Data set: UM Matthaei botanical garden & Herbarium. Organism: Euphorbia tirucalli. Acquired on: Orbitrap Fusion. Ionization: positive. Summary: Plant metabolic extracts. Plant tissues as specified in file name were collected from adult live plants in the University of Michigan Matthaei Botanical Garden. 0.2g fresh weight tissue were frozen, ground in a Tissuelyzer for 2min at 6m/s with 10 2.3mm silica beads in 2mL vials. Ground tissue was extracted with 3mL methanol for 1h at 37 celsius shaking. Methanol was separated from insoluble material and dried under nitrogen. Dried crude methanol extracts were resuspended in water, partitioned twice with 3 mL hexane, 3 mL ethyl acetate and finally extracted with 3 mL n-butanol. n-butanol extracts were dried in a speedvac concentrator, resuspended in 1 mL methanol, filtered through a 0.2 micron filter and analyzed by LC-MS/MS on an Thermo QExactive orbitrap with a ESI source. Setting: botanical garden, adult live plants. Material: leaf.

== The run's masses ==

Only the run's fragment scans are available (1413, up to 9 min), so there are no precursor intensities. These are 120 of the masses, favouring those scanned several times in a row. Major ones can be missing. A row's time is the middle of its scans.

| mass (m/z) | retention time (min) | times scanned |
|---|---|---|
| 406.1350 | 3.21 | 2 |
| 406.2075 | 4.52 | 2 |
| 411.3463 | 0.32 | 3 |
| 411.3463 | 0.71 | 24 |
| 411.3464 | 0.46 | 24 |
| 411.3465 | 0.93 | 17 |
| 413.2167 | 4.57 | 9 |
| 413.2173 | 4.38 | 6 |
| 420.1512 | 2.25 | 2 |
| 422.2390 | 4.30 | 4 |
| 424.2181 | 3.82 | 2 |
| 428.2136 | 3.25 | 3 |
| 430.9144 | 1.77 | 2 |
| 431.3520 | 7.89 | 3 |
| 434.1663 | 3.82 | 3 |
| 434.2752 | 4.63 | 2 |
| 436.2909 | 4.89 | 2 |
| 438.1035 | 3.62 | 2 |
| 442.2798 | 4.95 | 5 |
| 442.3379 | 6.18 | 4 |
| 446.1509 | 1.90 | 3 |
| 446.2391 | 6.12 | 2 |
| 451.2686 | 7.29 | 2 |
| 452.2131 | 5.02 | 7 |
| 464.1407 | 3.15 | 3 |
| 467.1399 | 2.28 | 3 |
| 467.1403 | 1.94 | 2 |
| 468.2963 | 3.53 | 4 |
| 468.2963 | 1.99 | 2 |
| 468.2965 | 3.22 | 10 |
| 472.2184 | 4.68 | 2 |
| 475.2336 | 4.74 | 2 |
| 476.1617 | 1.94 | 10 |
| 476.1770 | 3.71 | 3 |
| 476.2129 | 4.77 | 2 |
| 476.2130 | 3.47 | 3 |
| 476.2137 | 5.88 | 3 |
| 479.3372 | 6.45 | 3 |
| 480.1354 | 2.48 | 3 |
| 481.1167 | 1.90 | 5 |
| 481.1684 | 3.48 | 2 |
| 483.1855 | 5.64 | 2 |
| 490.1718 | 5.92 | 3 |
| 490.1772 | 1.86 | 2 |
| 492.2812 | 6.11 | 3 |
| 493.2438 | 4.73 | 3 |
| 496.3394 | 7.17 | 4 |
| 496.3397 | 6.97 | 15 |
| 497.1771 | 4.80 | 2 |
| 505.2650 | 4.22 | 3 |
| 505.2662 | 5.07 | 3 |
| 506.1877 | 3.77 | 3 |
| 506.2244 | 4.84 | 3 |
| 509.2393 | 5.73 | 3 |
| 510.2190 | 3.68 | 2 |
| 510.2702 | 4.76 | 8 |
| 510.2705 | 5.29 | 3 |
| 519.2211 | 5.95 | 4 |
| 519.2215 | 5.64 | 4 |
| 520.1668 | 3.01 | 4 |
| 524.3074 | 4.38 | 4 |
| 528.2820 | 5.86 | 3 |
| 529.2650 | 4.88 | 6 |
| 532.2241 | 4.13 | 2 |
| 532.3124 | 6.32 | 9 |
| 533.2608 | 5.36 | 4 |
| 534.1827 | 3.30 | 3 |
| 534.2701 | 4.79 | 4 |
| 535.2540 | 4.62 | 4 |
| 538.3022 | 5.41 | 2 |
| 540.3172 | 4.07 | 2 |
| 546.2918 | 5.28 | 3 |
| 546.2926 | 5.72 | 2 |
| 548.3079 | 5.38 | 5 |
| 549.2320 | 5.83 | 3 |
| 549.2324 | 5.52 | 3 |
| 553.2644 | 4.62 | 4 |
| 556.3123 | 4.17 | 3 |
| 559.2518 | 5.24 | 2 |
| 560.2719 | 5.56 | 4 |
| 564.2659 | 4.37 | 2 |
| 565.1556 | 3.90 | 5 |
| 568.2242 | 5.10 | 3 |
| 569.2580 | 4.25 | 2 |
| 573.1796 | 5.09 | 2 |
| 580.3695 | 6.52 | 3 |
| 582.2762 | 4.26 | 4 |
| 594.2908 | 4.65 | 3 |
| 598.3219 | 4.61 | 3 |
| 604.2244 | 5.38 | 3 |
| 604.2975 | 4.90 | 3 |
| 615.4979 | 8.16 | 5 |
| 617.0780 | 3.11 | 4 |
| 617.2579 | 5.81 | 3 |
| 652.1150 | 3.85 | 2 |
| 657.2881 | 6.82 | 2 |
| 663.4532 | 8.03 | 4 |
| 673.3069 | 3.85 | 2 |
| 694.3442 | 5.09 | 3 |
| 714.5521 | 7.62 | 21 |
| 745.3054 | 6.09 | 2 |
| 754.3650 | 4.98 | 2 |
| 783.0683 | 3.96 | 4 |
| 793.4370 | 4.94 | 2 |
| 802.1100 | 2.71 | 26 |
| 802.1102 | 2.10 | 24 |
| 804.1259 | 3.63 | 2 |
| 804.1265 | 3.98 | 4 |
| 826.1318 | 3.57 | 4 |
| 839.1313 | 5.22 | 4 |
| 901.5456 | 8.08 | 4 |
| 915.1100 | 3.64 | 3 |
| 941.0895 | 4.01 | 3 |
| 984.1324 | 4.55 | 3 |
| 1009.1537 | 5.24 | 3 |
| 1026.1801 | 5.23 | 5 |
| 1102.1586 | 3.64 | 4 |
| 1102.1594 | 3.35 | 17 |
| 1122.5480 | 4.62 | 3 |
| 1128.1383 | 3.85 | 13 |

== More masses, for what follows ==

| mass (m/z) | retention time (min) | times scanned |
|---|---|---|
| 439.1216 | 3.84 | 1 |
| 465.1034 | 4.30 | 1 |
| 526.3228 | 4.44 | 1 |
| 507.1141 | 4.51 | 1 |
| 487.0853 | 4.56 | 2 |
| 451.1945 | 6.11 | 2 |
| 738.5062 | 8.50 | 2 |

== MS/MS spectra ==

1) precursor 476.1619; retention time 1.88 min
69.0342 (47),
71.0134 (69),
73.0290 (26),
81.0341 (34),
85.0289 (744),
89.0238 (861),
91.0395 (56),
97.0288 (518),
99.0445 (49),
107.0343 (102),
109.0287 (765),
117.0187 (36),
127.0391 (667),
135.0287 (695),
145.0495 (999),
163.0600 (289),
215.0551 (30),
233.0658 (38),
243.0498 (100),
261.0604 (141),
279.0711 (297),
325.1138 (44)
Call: C16H30NO15+; most likely C16H26O15 as [M+NH4]+. No structure assigned. Class: Saccharolipids.
Peak assignments: 69.0342 C4H5O+ | 71.0134 C3H3O2+ | 85.0289 C4H5O2+ | 89.0238 C3H5O3+ | 91.0395 C3H7O3+ | 97.0288 C5H5O2+ | 99.0445 C5H7O2+ | 107.0343 C3H7O4+ | 109.0287 C6H5O2+ | 135.0287 C4H7O5+ | 145.0495 C6H9O4+ | 163.0600 C6H11O5+ | 243.0498 C10H11O7+ | 261.0604 C10H13O8+ | 279.0711 C10H15O9+ | 325.1138 C12H21O10+
Chance of each structure for C16H26O15 [M+NH4]+: O=C(O)CC(O)C(=O)OCC1OC(O)C(O)C(O)C1OC1OC(CO)C(O)C(O)C1O, p=11% | O=C(O)CC(O)C(=O)OCC1(OC2OC(CO)C(O)C(O)C2O)OC(CO)C(O)C1O, p=5% | O=C(O)CC(O)C(=O)OCC1OC(OC2(CO)OC(CO)C(O)C2O)C(O)C(O)C1O (in silico), p=4% | other, p=80%

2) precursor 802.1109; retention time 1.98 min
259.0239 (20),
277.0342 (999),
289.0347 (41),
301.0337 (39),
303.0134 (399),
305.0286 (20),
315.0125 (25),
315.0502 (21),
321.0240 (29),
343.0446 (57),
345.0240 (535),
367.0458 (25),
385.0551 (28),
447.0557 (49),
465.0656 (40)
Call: C34H28NO22+; most likely C34H24O22 as [M+NH4]+. No structure assigned. Class: Tannins.
Peak assignments: 277.0342 C13H9O7+ | 289.0347 C14H9O7+ | 343.0446 C17H11O8+ | 345.0240 C16H9O9+ | 447.0557 C20H15O12+
Chance of each structure for C34H24O22 [M+NH4]+: Pedunculagin, O=C1OCC2OC(O)C3OC(=O)c4cc(O)c(O)c(O)c4-c4c(cc(O)c(O)c4O)C(=O)OC3C2OC(=O)c2cc(O)c(O)c(O)c2-c2c1cc(O)c(O)c2O, p=53% | Casuariin, O=C1OCC(O)C(C2OC(=O)c3cc(O)c(O)c(O)c3-c3c(O)c(O)c(O)c4c3C(=O)OC2C4O)OC(=O)c2cc(O)c(O)c(O)c2-c2c1cc(O)c(O)c2O, p=8% | other, p=39%

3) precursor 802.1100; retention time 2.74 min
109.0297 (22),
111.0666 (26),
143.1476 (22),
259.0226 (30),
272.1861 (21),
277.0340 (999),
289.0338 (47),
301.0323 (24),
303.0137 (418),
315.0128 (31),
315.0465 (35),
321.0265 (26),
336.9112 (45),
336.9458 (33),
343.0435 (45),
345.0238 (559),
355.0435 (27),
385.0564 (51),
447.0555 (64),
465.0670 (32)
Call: C34H28NO22+; most likely C34H24O22 as [M+NH4]+. No structure assigned. Class: Tannins.
Peak assignments: 277.0340 C13H9O7+ | 289.0338 C14H9O7+ | 345.0238 C16H9O9+ | 385.0564 C19H13O9+ | 447.0555 C20H15O12+
Chance of each structure for C34H24O22 [M+NH4]+: Pedunculagin, O=C1OCC2OC(O)C3OC(=O)c4cc(O)c(O)c(O)c4-c4c(cc(O)c(O)c4O)C(=O)OC3C2OC(=O)c2cc(O)c(O)c(O)c2-c2c1cc(O)c(O)c2O, p=53% | Casuariin, O=C1OCC(O)C(C2OC(=O)c3cc(O)c(O)c(O)c3-c3c(O)c(O)c(O)c4c3C(=O)OC2C4O)OC(=O)c2cc(O)c(O)c(O)c2-c2c1cc(O)c(O)c2O, p=8% | other, p=39%

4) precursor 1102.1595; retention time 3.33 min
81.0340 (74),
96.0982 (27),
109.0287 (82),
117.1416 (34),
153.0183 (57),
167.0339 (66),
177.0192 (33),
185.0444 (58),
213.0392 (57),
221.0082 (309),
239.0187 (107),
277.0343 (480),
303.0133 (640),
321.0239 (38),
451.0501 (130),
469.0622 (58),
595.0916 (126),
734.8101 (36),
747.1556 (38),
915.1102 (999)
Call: C46H40NO31+; most likely C46H36O31 as [M+NH4]+. No structure assigned.
Peak assignments: 81.0340 C5H5O+ | 109.0287 C6H5O2+ | 153.0183 C7H5O4+ | 167.0339 C8H7O4+ | 185.0444 C8H9O5+ | 213.0392 C9H9O6+ | 239.0187 C10H7O7+ | 277.0343 C13H9O7+ | 451.0501 C19H15O13+ | 469.0622 C19H17O14+ | 915.1102 C39H31O26+
Chance of each structure for C46H36O31 [M+NH4]+: O=C(OC1OC2COC(=O)c3cc(O)c(O)c(O)c3-c3c(cc(O)c(O)c3O)C(=O)OC3C2OC(=O)C24CC5(O)OC6(OCC(O)C6O)C2OC2(O)C4c4c(cc(O)c(O)c4OC52O)C(=O)OC13)c1cc(O)c(O)c(O)c1, p=14% | O=C(OC1OC2COC(=O)c3cc(O)c(O)c(O)c3-c3c(cc(O)c(O)c3O)C(=O)OC3C2OC(=O)C24CC5(O)OC6(OCC(O)C6O)C2OC5(O)C2(O)Oc5c(O)c(O)cc(c5C42)C(=O)OC13)c1cc(O)c(O)c(O)c1, p=8% | other, p=78%

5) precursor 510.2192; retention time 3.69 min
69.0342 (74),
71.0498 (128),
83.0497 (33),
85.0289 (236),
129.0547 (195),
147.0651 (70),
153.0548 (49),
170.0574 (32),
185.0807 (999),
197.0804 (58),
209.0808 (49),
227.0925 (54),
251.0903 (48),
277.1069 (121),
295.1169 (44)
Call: [M+NH4]+ of C21H32O13; a weak lead is COc1cc(OC2OC(CO)C(O)C(O)C2OC2OC(C)C(O)C(O)C2O)cc(OC)c1OC or something close to it.
Peak assignments: 69.0342 C4H5O+ | 71.0498 C4H7O+ | 85.0289 C4H5O2+ | 129.0547 C6H9O3+ | 147.0651 C6H11O4+ | 153.0548 C8H9O3+ | 185.0807 C9H13O4+ | 209.0808 C11H13O4+ | 227.0925 C11H15O5+ | 277.1069 C15H17O5+

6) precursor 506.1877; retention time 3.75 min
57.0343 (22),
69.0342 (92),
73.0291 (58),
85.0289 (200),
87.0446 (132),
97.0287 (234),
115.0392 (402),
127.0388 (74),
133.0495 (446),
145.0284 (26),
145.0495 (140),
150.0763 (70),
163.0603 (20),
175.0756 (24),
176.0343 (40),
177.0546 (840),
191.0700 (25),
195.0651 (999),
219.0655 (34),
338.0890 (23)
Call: Likely COc1cc(C=CC(=O)O)ccc1OC1OC(CO)C(O)C(O)C1OC1OCC(O)(CO)C1O or a close isomer (C21H28O13, [M+NH4]+).
Peak assignments: 69.0342 C4H5O+ | 73.0291 C3H5O2+ | 85.0289 C4H5O2+ | 87.0446 C4H7O2+ | 97.0287 C5H5O2+ | 115.0392 C5H7O3+ | 133.0495 C5H9O4+ | 145.0495 C6H9O4+ | 150.0763 C5H12NO4+ | 177.0546 C10H9O3+ | 195.0651 C10H11O4+
Chance of each structure for C21H28O13 [M+NH4]+: COc1cc(C=CC(=O)O)ccc1OC1OC(CO)C(O)C(O)C1OC1OCC(O)(CO)C1O, p=20% | other, p=80%

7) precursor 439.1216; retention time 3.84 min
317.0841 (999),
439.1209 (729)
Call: [M+Na]+ of C18H24O11; a weak lead is O=C(OC1OC(COC2OCC(O)C(O)C2O)C(O)C(O)C1O)c1ccccc1 or something close to it. Class: Organooxygen compounds.
Peak assignments: 317.0841 C11H18NaO9+ | 439.1209 C18H24NaO11+ precursor
Chance of each structure for C18H24O11 [M+Na]+: O=C(OC1OC(COC2OCC(O)C(O)C2O)C(O)C(O)C1O)c1ccccc1, p=31% | Paeonicluside, O=Cc1ccccc1OC1OC(COC2OCC(O)C(O)C2O)C(O)C(O)C1O, p=5% | O=C(OC1OC(COC2OCC(O)(CO)C2O)C(O)C(O)C1O)c1ccccc1 (in silico), p=4% | other, p=60%

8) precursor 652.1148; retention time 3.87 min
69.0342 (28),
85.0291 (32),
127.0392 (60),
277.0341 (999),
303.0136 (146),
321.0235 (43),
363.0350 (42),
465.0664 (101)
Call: Neutral formula C27H22O18 ([M+NH4]+); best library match Corilagin, SMILES O=C(OC1OC2COC(=O)c3cc(O)c(O)c(O)c3-c3c(cc(O)c(O)c3O)C(=O)OC(C2O)C1O)c1cc(O)c(O)c(O)c1. Stereochemistry is not determined. Compound class: Phenylpropanoids and polyketides > Tannins.
Peak assignments: 85.0291 C4H5O2+ | 277.0341 C13H9O7+ | 321.0235 C14H9O9+ | 363.0350 C16H11O10+ | 465.0664 C20H17O13+

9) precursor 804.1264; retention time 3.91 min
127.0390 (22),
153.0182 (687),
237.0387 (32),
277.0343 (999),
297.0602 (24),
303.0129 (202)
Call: [M+NH4]+ of C34H26O22; a weak lead is O=C(OC1OC2COC(=O)c3cc(O)c(O)c(O)c3-c3c(cc(O)c(O)c3O)C(=O)OC(C2O)C1OC(=O)c1cc(O)c(O)c(O)c1)c1cc(O)c(O)c(O)c1 or something close to it. Class: Tannins.
Peak assignments: 153.0182 C7H5O4+ | 277.0343 C13H9O7+

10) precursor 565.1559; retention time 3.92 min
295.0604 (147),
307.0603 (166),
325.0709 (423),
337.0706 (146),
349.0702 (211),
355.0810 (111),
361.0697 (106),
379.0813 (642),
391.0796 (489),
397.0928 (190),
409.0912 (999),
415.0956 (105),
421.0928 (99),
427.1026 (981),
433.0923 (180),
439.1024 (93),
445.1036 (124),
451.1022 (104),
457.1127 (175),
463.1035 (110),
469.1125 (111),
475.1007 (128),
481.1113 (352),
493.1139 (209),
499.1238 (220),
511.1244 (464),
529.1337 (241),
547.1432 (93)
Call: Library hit: Isoschaftoside; C26H28O14; [M+H]+; O=c1cc(-c2ccc(O)cc2)oc2c(C3OC(CO)C(O)C(O)C3O)c(O)c(C3OCC(O)C(O)C3O)c(O)c12. Could also be Schaftoside (O=c1cc(-c2ccc(O)cc2)oc2c(C3OCC(O)C(O)C3O)c(O)c(C3OC(CO)C(O)C(O)C3O)c(O)c12).
Peak assignments: 295.0604 C17H11O5+ | 307.0603 C18H11O5+ | 325.0709 C18H13O6+ | 337.0706 C19H13O6+ | 355.0810 C19H15O7+ | 397.0928 C21H17O8+ | 421.0928 C23H17O8+ | 427.1026 C22H19O9+ | 433.0923 C24H17O8+ | 439.1024 C23H19O9+ | 451.1022 C24H19O9+ | 463.1035 C25H19O9+ | 469.1125 C24H21O10+ | 493.1139 C26H21O10+ | 499.1238 C25H23O11+ | 511.1244 C26H23O11+ (3 H2O lost) | 529.1337 C26H25O12+ (2 H2O lost)

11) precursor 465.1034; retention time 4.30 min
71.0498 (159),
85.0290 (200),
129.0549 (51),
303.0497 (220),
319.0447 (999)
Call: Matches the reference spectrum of Myricitrin. Formula C21H20O12, ion [M+H]+, structure CC1OC(Oc2c(-c3cc(O)c(O)c(O)c3)oc3cc(O)cc(O)c3c2=O)C(O)C(O)C1O. Stereochemistry is not determined. Class: Flavonoids.
Peak assignments: 71.0498 C4H7O+ | 85.0290 C4H5O2+ | 129.0549 C6H9O3+ | 303.0497 C15H11O7+ | 319.0447 C15H11O8+

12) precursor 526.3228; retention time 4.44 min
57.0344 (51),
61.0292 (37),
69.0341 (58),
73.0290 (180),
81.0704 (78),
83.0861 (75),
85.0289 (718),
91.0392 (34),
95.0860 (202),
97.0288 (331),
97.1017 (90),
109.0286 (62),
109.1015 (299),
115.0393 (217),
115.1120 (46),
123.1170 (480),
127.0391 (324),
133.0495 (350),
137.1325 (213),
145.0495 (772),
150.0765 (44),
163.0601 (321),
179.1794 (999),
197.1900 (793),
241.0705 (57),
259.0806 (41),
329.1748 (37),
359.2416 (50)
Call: [M+NH4]+ of C24H44O11; a weak lead is CC(O)CCC1C(C)CC(OC2OC(COC3OCC(O)(CO)C3O)C(O)C(O)C2O)CC1(C)C or something close to it.
Peak assignments: 57.0344 C3H5O+ | 69.0341 C4H5O+ | 73.0290 C3H5O2+ | 81.0704 C6H9+ | 83.0861 C6H11+ | 85.0289 C4H5O2+ | 95.0860 C7H11+ | 97.0288 C5H5O2+ | 97.1017 C7H13+ | 109.0286 C6H5O2+ | 109.1015 C8H13+ | 115.0393 C5H7O3+ | 115.1120 C7H15O+ | 123.1170 C9H15+ | 133.0495 C5H9O4+ | 137.1325 C10H17+ | 145.0495 C6H9O4+ | 150.0765 C5H12NO4+ | 163.0601 C6H11O5+ | 179.1794 C13H23+ | 197.1900 C13H25O+ | 241.0705 C11H13O6+

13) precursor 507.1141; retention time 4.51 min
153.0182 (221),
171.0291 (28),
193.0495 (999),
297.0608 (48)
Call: [M+H]+ of C23H22O13; a weak lead is Cc1cc(=O)c2c(O)cc(OC3OC(COC(=O)c4cc(O)c(O)c(O)c4)C(O)C(O)C3O)cc2o1 or something close to it. Class: Organooxygen compounds.
Peak assignments: 153.0182 C7H5O4+ | 193.0495 C10H9O4+ | 297.0608 C13H13O8+
Chance of each structure for C23H22O13 [M+H]+: Cc1cc(=O)c2c(O)cc(OC3OC(COC(=O)c4cc(O)c(O)c(O)c4)C(O)C(O)C3O)cc2o1, p=34% | COc1cc2ccc(=O)oc2cc1OC1OC(COC(=O)c2cc(O)c(O)c(O)c2)C(O)C(O)C1O, p=5% | other, p=61%

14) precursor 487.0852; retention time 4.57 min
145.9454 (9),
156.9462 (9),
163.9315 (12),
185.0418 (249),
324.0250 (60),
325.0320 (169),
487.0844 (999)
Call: [M+Na]+ of C21H20O12; a weak lead is Hyperoside, O=c1c(OC2OC(CO)C(O)C(O)C2O)c(-c2ccc(O)c(O)c2)oc2cc(O)cc(O)c12 or something close to it. Class: Flavonoids.
Peak assignments: 185.0418 C6H10NaO5+ | 324.0250 C15H9NaO7+• | 325.0320 C15H10NaO7+ | 487.0844 C21H20NaO12+ precursor

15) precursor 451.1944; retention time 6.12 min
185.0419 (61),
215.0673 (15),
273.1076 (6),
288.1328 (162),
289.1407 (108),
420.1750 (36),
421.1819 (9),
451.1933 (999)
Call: [M+Na]+ of C21H32O9; a weak lead is CCCCOCC=Cc1cc(OC)c(OC2OC(CO)C(O)C(O)C2O)c(OC)c1 or something close to it. Class: Organooxygen compounds.
Peak assignments: 185.0419 C6H10NaO5+ | 288.1328 C15H21NaO4+• | 289.1407 C15H22NaO4+ | 420.1750 C20H29NaO8+• | 451.1933 C21H32NaO9+ precursor

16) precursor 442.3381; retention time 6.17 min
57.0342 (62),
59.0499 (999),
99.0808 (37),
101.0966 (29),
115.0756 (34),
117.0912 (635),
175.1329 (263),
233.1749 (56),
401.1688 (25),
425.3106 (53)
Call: Likely PPG (7), CC(O)COC(C)COC(C)COC(C)COC(C)COC(C)COC(C)CO (C21H44O8, [M+NH4]+). Class: Organooxygen compounds.
Peak assignments: 57.0342 C3H5O+ | 59.0499 C3H7O+ | 117.0912 C6H13O2+ | 175.1329 C9H19O3+ | 233.1749 C12H25O4+ | 425.3106 C21H45O8+ (NH3 lost)
Chance of each structure for C21H44O8 [M+NH4]+: PPG (7), CC(O)COC(C)COC(C)COC(C)COC(C)COC(C)COC(C)CO, p=86% | CC(O)COCC(C)OCC(C)OCC(C)OCC(C)OCC(C)OCC(C)O, p=3% | other, p=11%

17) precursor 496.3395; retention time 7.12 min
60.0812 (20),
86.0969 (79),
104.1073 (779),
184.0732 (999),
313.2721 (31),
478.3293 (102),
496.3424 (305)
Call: [M+H]+ of LPC 16:0, C24H50NO7P (rule-based lipid annotation).
Peak assignments: 86.0969 C5H12N+ | 104.1073 C5H14NO+ | 184.0732 C5H15NO4P+ | 478.3293 C24H49NO6P+ (H2O lost) | 496.3424 C24H51NO7P+ precursor

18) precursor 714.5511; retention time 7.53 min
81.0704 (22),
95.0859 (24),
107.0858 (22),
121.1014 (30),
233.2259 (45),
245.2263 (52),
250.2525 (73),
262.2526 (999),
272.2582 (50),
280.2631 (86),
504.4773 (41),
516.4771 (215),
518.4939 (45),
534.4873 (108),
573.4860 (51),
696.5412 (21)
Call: Tentatively the lipid HexCer 34:2;O3 (C40H75NO9, [M+H]+).
Peak assignments: 233.2259 C17H29+ | 245.2263 C18H29+ | 250.2525 C17H32N+ | 262.2526 C18H32N+ | 272.2582 C16H34NO2+ | 280.2631 C18H34NO+ | 504.4773 C33H62NO2+ | 516.4771 C34H62NO2+ | 518.4939 C34H64NO2+ | 534.4873 C34H64NO3+

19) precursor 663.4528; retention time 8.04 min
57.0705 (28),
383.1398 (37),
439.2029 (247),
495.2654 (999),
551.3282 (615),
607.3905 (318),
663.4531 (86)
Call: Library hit: Tris(2,4-di-tert-butylphenyl)phosphate; C42H63O4P; [M+H]+; CC(C)(C)c1ccc(OP(=O)(Oc2ccc(C(C)(C)C)cc2C(C)(C)C)Oc2ccc(C(C)(C)C)cc2C(C)(C)C)c(C(C)(C)C)c1.
Peak assignments: 383.1398 C22H24O4P+ | 439.2029 C26H32O4P+ | 495.2654 C30H40O4P+ | 551.3282 C34H48O4P+ | 607.3905 C38H56O4P+ (C4H8 lost) | 663.4531 C42H64O4P+ precursor

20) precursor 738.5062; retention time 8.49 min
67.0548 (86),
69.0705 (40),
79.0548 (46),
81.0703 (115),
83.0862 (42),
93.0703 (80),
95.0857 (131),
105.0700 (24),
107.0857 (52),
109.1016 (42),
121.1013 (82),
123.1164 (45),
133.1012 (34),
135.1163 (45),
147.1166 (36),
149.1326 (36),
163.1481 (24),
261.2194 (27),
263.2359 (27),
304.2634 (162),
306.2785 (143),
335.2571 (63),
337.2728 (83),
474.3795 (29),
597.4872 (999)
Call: Level 3: PE 36:5 | C41H72NO8P | [M+H]+.
Peak assignments: 67.0548 C5H7+ | 69.0705 C5H9+ | 79.0548 C6H7+ | 81.0703 C6H9+ | 83.0862 C6H11+ | 93.0703 C7H9+ | 95.0857 C7H11+ | 107.0857 C8H11+ | 109.1016 C8H13+ | 121.1013 C9H13+ | 123.1164 C9H15+ | 135.1163 C10H15+ | 304.2634 C20H34NO+ | 306.2785 C20H36NO+

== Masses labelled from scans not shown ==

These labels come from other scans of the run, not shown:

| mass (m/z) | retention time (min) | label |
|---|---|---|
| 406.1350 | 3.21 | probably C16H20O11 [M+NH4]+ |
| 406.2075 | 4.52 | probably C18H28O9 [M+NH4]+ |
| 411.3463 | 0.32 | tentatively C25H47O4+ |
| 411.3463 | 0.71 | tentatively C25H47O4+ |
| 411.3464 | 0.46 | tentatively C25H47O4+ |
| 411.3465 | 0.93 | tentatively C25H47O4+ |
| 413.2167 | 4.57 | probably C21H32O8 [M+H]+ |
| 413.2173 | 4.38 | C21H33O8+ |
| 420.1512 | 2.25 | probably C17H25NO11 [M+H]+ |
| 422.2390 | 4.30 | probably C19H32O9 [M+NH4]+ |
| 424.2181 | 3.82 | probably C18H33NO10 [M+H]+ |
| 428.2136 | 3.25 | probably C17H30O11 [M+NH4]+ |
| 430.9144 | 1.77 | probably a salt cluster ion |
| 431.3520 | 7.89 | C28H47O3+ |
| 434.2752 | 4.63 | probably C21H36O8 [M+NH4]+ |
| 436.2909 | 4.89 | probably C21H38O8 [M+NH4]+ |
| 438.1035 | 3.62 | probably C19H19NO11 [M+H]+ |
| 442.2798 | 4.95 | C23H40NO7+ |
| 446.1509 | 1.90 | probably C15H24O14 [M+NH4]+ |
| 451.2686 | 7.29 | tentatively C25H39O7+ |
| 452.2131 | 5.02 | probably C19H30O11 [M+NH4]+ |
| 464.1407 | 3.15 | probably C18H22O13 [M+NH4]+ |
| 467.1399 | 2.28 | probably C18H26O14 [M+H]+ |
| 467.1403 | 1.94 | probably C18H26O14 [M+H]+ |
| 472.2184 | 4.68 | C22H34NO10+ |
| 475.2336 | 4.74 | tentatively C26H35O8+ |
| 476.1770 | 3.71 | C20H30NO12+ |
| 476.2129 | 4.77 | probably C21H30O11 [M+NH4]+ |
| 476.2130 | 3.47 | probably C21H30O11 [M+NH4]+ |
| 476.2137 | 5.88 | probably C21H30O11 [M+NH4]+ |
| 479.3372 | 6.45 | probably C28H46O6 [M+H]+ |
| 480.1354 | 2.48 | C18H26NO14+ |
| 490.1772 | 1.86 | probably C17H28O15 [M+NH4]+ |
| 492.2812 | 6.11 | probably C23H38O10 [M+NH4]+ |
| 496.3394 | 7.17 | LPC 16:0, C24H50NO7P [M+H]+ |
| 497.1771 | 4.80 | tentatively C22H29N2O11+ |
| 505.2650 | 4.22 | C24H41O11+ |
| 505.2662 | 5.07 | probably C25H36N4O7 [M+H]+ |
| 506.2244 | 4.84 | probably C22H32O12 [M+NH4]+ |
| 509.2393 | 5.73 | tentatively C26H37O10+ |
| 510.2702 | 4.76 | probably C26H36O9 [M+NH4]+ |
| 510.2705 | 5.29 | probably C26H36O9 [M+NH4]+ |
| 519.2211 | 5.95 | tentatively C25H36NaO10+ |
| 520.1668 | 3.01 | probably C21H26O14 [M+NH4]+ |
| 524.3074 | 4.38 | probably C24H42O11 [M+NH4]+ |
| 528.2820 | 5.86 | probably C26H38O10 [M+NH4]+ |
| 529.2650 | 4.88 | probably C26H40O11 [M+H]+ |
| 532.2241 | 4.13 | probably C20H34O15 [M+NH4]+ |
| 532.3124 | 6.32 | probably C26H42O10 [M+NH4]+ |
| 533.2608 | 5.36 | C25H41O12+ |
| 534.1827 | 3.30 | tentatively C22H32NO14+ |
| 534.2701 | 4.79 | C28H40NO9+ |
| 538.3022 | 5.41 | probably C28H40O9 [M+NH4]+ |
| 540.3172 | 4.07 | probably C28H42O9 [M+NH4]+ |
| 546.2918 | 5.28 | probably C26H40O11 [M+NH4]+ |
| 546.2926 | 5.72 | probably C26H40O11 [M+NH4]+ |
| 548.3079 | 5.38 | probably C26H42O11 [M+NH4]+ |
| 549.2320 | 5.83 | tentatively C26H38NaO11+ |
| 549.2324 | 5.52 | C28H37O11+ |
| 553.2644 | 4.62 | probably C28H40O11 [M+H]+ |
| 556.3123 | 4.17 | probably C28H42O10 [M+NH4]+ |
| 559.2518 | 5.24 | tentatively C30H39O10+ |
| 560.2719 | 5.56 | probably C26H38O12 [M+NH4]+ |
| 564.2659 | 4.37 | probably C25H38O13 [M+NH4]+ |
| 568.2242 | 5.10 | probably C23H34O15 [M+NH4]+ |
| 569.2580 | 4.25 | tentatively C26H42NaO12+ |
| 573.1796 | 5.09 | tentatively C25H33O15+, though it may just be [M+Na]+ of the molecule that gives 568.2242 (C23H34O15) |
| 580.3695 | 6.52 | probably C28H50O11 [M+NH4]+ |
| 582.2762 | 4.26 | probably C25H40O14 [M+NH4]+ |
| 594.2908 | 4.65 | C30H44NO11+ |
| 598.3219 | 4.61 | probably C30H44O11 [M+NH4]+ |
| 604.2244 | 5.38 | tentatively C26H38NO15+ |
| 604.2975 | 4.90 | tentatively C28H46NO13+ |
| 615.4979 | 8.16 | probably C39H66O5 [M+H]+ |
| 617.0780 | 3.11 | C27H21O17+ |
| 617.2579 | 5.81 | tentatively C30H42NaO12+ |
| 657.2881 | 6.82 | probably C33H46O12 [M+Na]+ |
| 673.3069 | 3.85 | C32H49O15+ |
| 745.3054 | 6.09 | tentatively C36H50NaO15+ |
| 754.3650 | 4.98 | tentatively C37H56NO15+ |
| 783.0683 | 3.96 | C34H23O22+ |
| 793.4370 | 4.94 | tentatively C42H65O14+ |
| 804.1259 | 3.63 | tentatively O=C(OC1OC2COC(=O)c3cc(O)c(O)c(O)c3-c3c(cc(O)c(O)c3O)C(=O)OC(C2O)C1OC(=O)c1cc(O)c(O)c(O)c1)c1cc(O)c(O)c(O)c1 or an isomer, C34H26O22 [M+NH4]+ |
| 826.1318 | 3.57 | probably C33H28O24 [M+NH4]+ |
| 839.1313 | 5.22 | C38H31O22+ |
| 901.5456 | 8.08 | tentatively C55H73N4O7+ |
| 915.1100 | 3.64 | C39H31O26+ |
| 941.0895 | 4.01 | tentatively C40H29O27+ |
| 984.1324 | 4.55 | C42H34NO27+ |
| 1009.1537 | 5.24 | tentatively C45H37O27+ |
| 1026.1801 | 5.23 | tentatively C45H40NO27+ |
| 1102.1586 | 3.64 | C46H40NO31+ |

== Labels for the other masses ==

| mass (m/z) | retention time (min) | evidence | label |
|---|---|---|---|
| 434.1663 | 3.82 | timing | probably [M+NH4]+ of the molecule that gives 439.1216 (C18H24O11) |
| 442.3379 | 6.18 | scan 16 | likely PPG (7), C21H44O8 [M+NH4]+, usually a lab contaminant |
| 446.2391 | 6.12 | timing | probably [M+NH4]+ of the molecule that gives 451.1945 (C21H32O9) |
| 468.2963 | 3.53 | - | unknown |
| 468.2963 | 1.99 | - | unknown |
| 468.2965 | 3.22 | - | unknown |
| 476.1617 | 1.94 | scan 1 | probably C16H26O15 [M+NH4]+ |
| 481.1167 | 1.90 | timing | probably [M+Na]+ of the molecule that gives 476.1617 (C16H26O15) |
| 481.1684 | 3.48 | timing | probably [M+Na]+ of the molecule that gives 476.2130 (C21H30O11) |
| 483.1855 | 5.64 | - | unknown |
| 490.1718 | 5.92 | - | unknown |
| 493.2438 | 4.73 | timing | probably [M+H]+ of the molecule that gives 510.2702 (C26H36O9) |
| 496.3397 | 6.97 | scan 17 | LPC 16:0, C24H50NO7P [M+H]+ |
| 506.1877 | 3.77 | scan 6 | likely COc1cc(C=CC(=O)O)ccc1OC1OC(CO)C(O)C(O)C1OC1OCC(O)(CO)C1O or an isomer, C21H28O13 [M+NH4]+ |
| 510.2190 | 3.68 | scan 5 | tentatively COc1cc(OC2OC(CO)C(O)C(O)C2OC2OC(C)C(O)C(O)C2O)cc(OC)c1OC or an isomer, C21H32O13 [M+NH4]+ |
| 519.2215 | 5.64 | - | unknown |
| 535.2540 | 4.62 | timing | probably [M+H-H2O]+ of the molecule that gives 553.2644 (C28H40O11) |
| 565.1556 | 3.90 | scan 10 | putatively Isoschaftoside or an isomer, C26H28O14 [M+H]+ |
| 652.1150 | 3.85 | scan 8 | putatively Corilagin or an isomer, C27H22O18 [M+NH4]+ |
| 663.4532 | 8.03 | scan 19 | putatively Tris(2,4-di-tert-butylphenyl)phosphate, C42H63O4P [M+H]+, usually a lab contaminant |
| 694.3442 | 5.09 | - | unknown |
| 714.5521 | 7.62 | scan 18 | tentatively HexCer 34:2;O3, C40H75NO9 [M+H]+ |
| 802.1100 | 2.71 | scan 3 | probably C34H24O22 [M+NH4]+ |
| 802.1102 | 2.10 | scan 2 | probably C34H24O22 [M+NH4]+ |
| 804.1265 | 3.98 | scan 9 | tentatively O=C(OC1OC2COC(=O)c3cc(O)c(O)c(O)c3-c3c(cc(O)c(O)c3O)C(=O)OC(C2O)C1OC(=O)c1cc(O)c(O)c(O)c1)c1cc(O)c(O)c(O)c1 or an isomer, C34H26O22 [M+NH4]+ |
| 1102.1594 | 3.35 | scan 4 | probably C46H36O31 [M+NH4]+ |
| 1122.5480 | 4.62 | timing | probably [2M+NH4]+ of the molecule that gives 553.2644 (C28H40O11) |
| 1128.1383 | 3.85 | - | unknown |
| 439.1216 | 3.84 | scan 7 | tentatively O=C(OC1OC(COC2OCC(O)C(O)C2O)C(O)C(O)C1O)c1ccccc1 or an isomer, C18H24O11 [M+Na]+ |
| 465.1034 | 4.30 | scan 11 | putatively Myricitrin or an isomer, C21H20O12 [M+H]+ |
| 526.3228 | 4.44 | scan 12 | tentatively CC(O)CCC1C(C)CC(OC2OC(COC3OCC(O)(CO)C3O)C(O)C(O)C2O)CC1(C)C or an isomer, C24H44O11 [M+NH4]+ |
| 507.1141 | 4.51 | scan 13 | tentatively Cc1cc(=O)c2c(O)cc(OC3OC(COC(=O)c4cc(O)c(O)c(O)c4)C(O)C(O)C3O)cc2o1 or an isomer, C23H22O13 [M+H]+ |
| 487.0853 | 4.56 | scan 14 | tentatively Hyperoside or an isomer, C21H20O12 [M+Na]+ |
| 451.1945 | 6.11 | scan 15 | tentatively CCCCOCC=Cc1cc(OC)c(OC2OC(CO)C(O)C(O)C2O)c(OC)c1 or an isomer, C21H32O9 [M+Na]+ |
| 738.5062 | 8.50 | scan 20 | PE 36:5, C41H72NO8P [M+H]+ |

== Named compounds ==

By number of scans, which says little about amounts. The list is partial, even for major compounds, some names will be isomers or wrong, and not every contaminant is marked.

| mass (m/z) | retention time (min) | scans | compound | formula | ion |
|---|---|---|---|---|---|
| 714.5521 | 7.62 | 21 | tentatively HexCer 34:2;O3 | C40H75NO9 | [M+H]+ |
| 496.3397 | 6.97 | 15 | LPC 16:0 | C24H50NO7P | [M+H]+ |
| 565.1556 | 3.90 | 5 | putatively Isoschaftoside or an isomer | C26H28O14 | [M+H]+ |
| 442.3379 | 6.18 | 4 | likely PPG (7), usually a lab contaminant | C21H44O8 | [M+NH4]+ |
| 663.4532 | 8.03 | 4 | putatively Tris(2,4-di-tert-butylphenyl)phosphate, usually a lab contaminant | C42H63O4P | [M+H]+ |
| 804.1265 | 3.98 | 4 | tentatively O=C(OC1OC2COC(=O)c3cc(O)c(O)c(O)c3-c3c(cc(O)c(O)c3O)C(=O)OC(C2O)C1OC(=O)c1cc(O)c(O)c(O)c1)c1cc(O)c(O)c(O)c1 or an isomer | C34H26O22 | [M+NH4]+ |
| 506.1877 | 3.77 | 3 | likely COc1cc(C=CC(=O)O)ccc1OC1OC(CO)C(O)C(O)C1OC1OCC(O)(CO)C1O or an isomer | C21H28O13 | [M+NH4]+ |
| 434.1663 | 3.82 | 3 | tentatively O=C(OC1OC(COC2OCC(O)C(O)C2O)C(O)C(O)C1O)c1ccccc1 or an isomer | C18H24O11 | probably [M+NH4]+ |
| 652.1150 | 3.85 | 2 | putatively Corilagin or an isomer | C27H22O18 | [M+NH4]+ |
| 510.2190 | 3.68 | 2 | tentatively COc1cc(OC2OC(CO)C(O)C(O)C2OC2OC(C)C(O)C(O)C2O)cc(OC)c1OC or an isomer | C21H32O13 | [M+NH4]+ |
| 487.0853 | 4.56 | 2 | tentatively Hyperoside or an isomer | C21H20O12 | [M+Na]+ |
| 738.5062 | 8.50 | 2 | PE 36:5 | C41H72NO8P | [M+H]+ |
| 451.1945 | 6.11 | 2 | tentatively CCCCOCC=Cc1cc(OC)c(OC2OC(CO)C(O)C(O)C2O)c(OC)c1 or an isomer | C21H32O9 | [M+Na]+ |
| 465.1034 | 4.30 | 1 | putatively Myricitrin or an isomer | C21H20O12 | [M+H]+ |
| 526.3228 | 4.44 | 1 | tentatively CC(O)CCC1C(C)CC(OC2OC(COC3OCC(O)(CO)C3O)C(O)C(O)C2O)CC1(C)C or an isomer | C24H44O11 | [M+NH4]+ |
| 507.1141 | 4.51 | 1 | tentatively Cc1cc(=O)c2c(O)cc(OC3OC(COC(=O)c4cc(O)c(O)c(O)c4)C(O)C(O)C3O)cc2o1 or an isomer | C23H22O13 | [M+H]+ |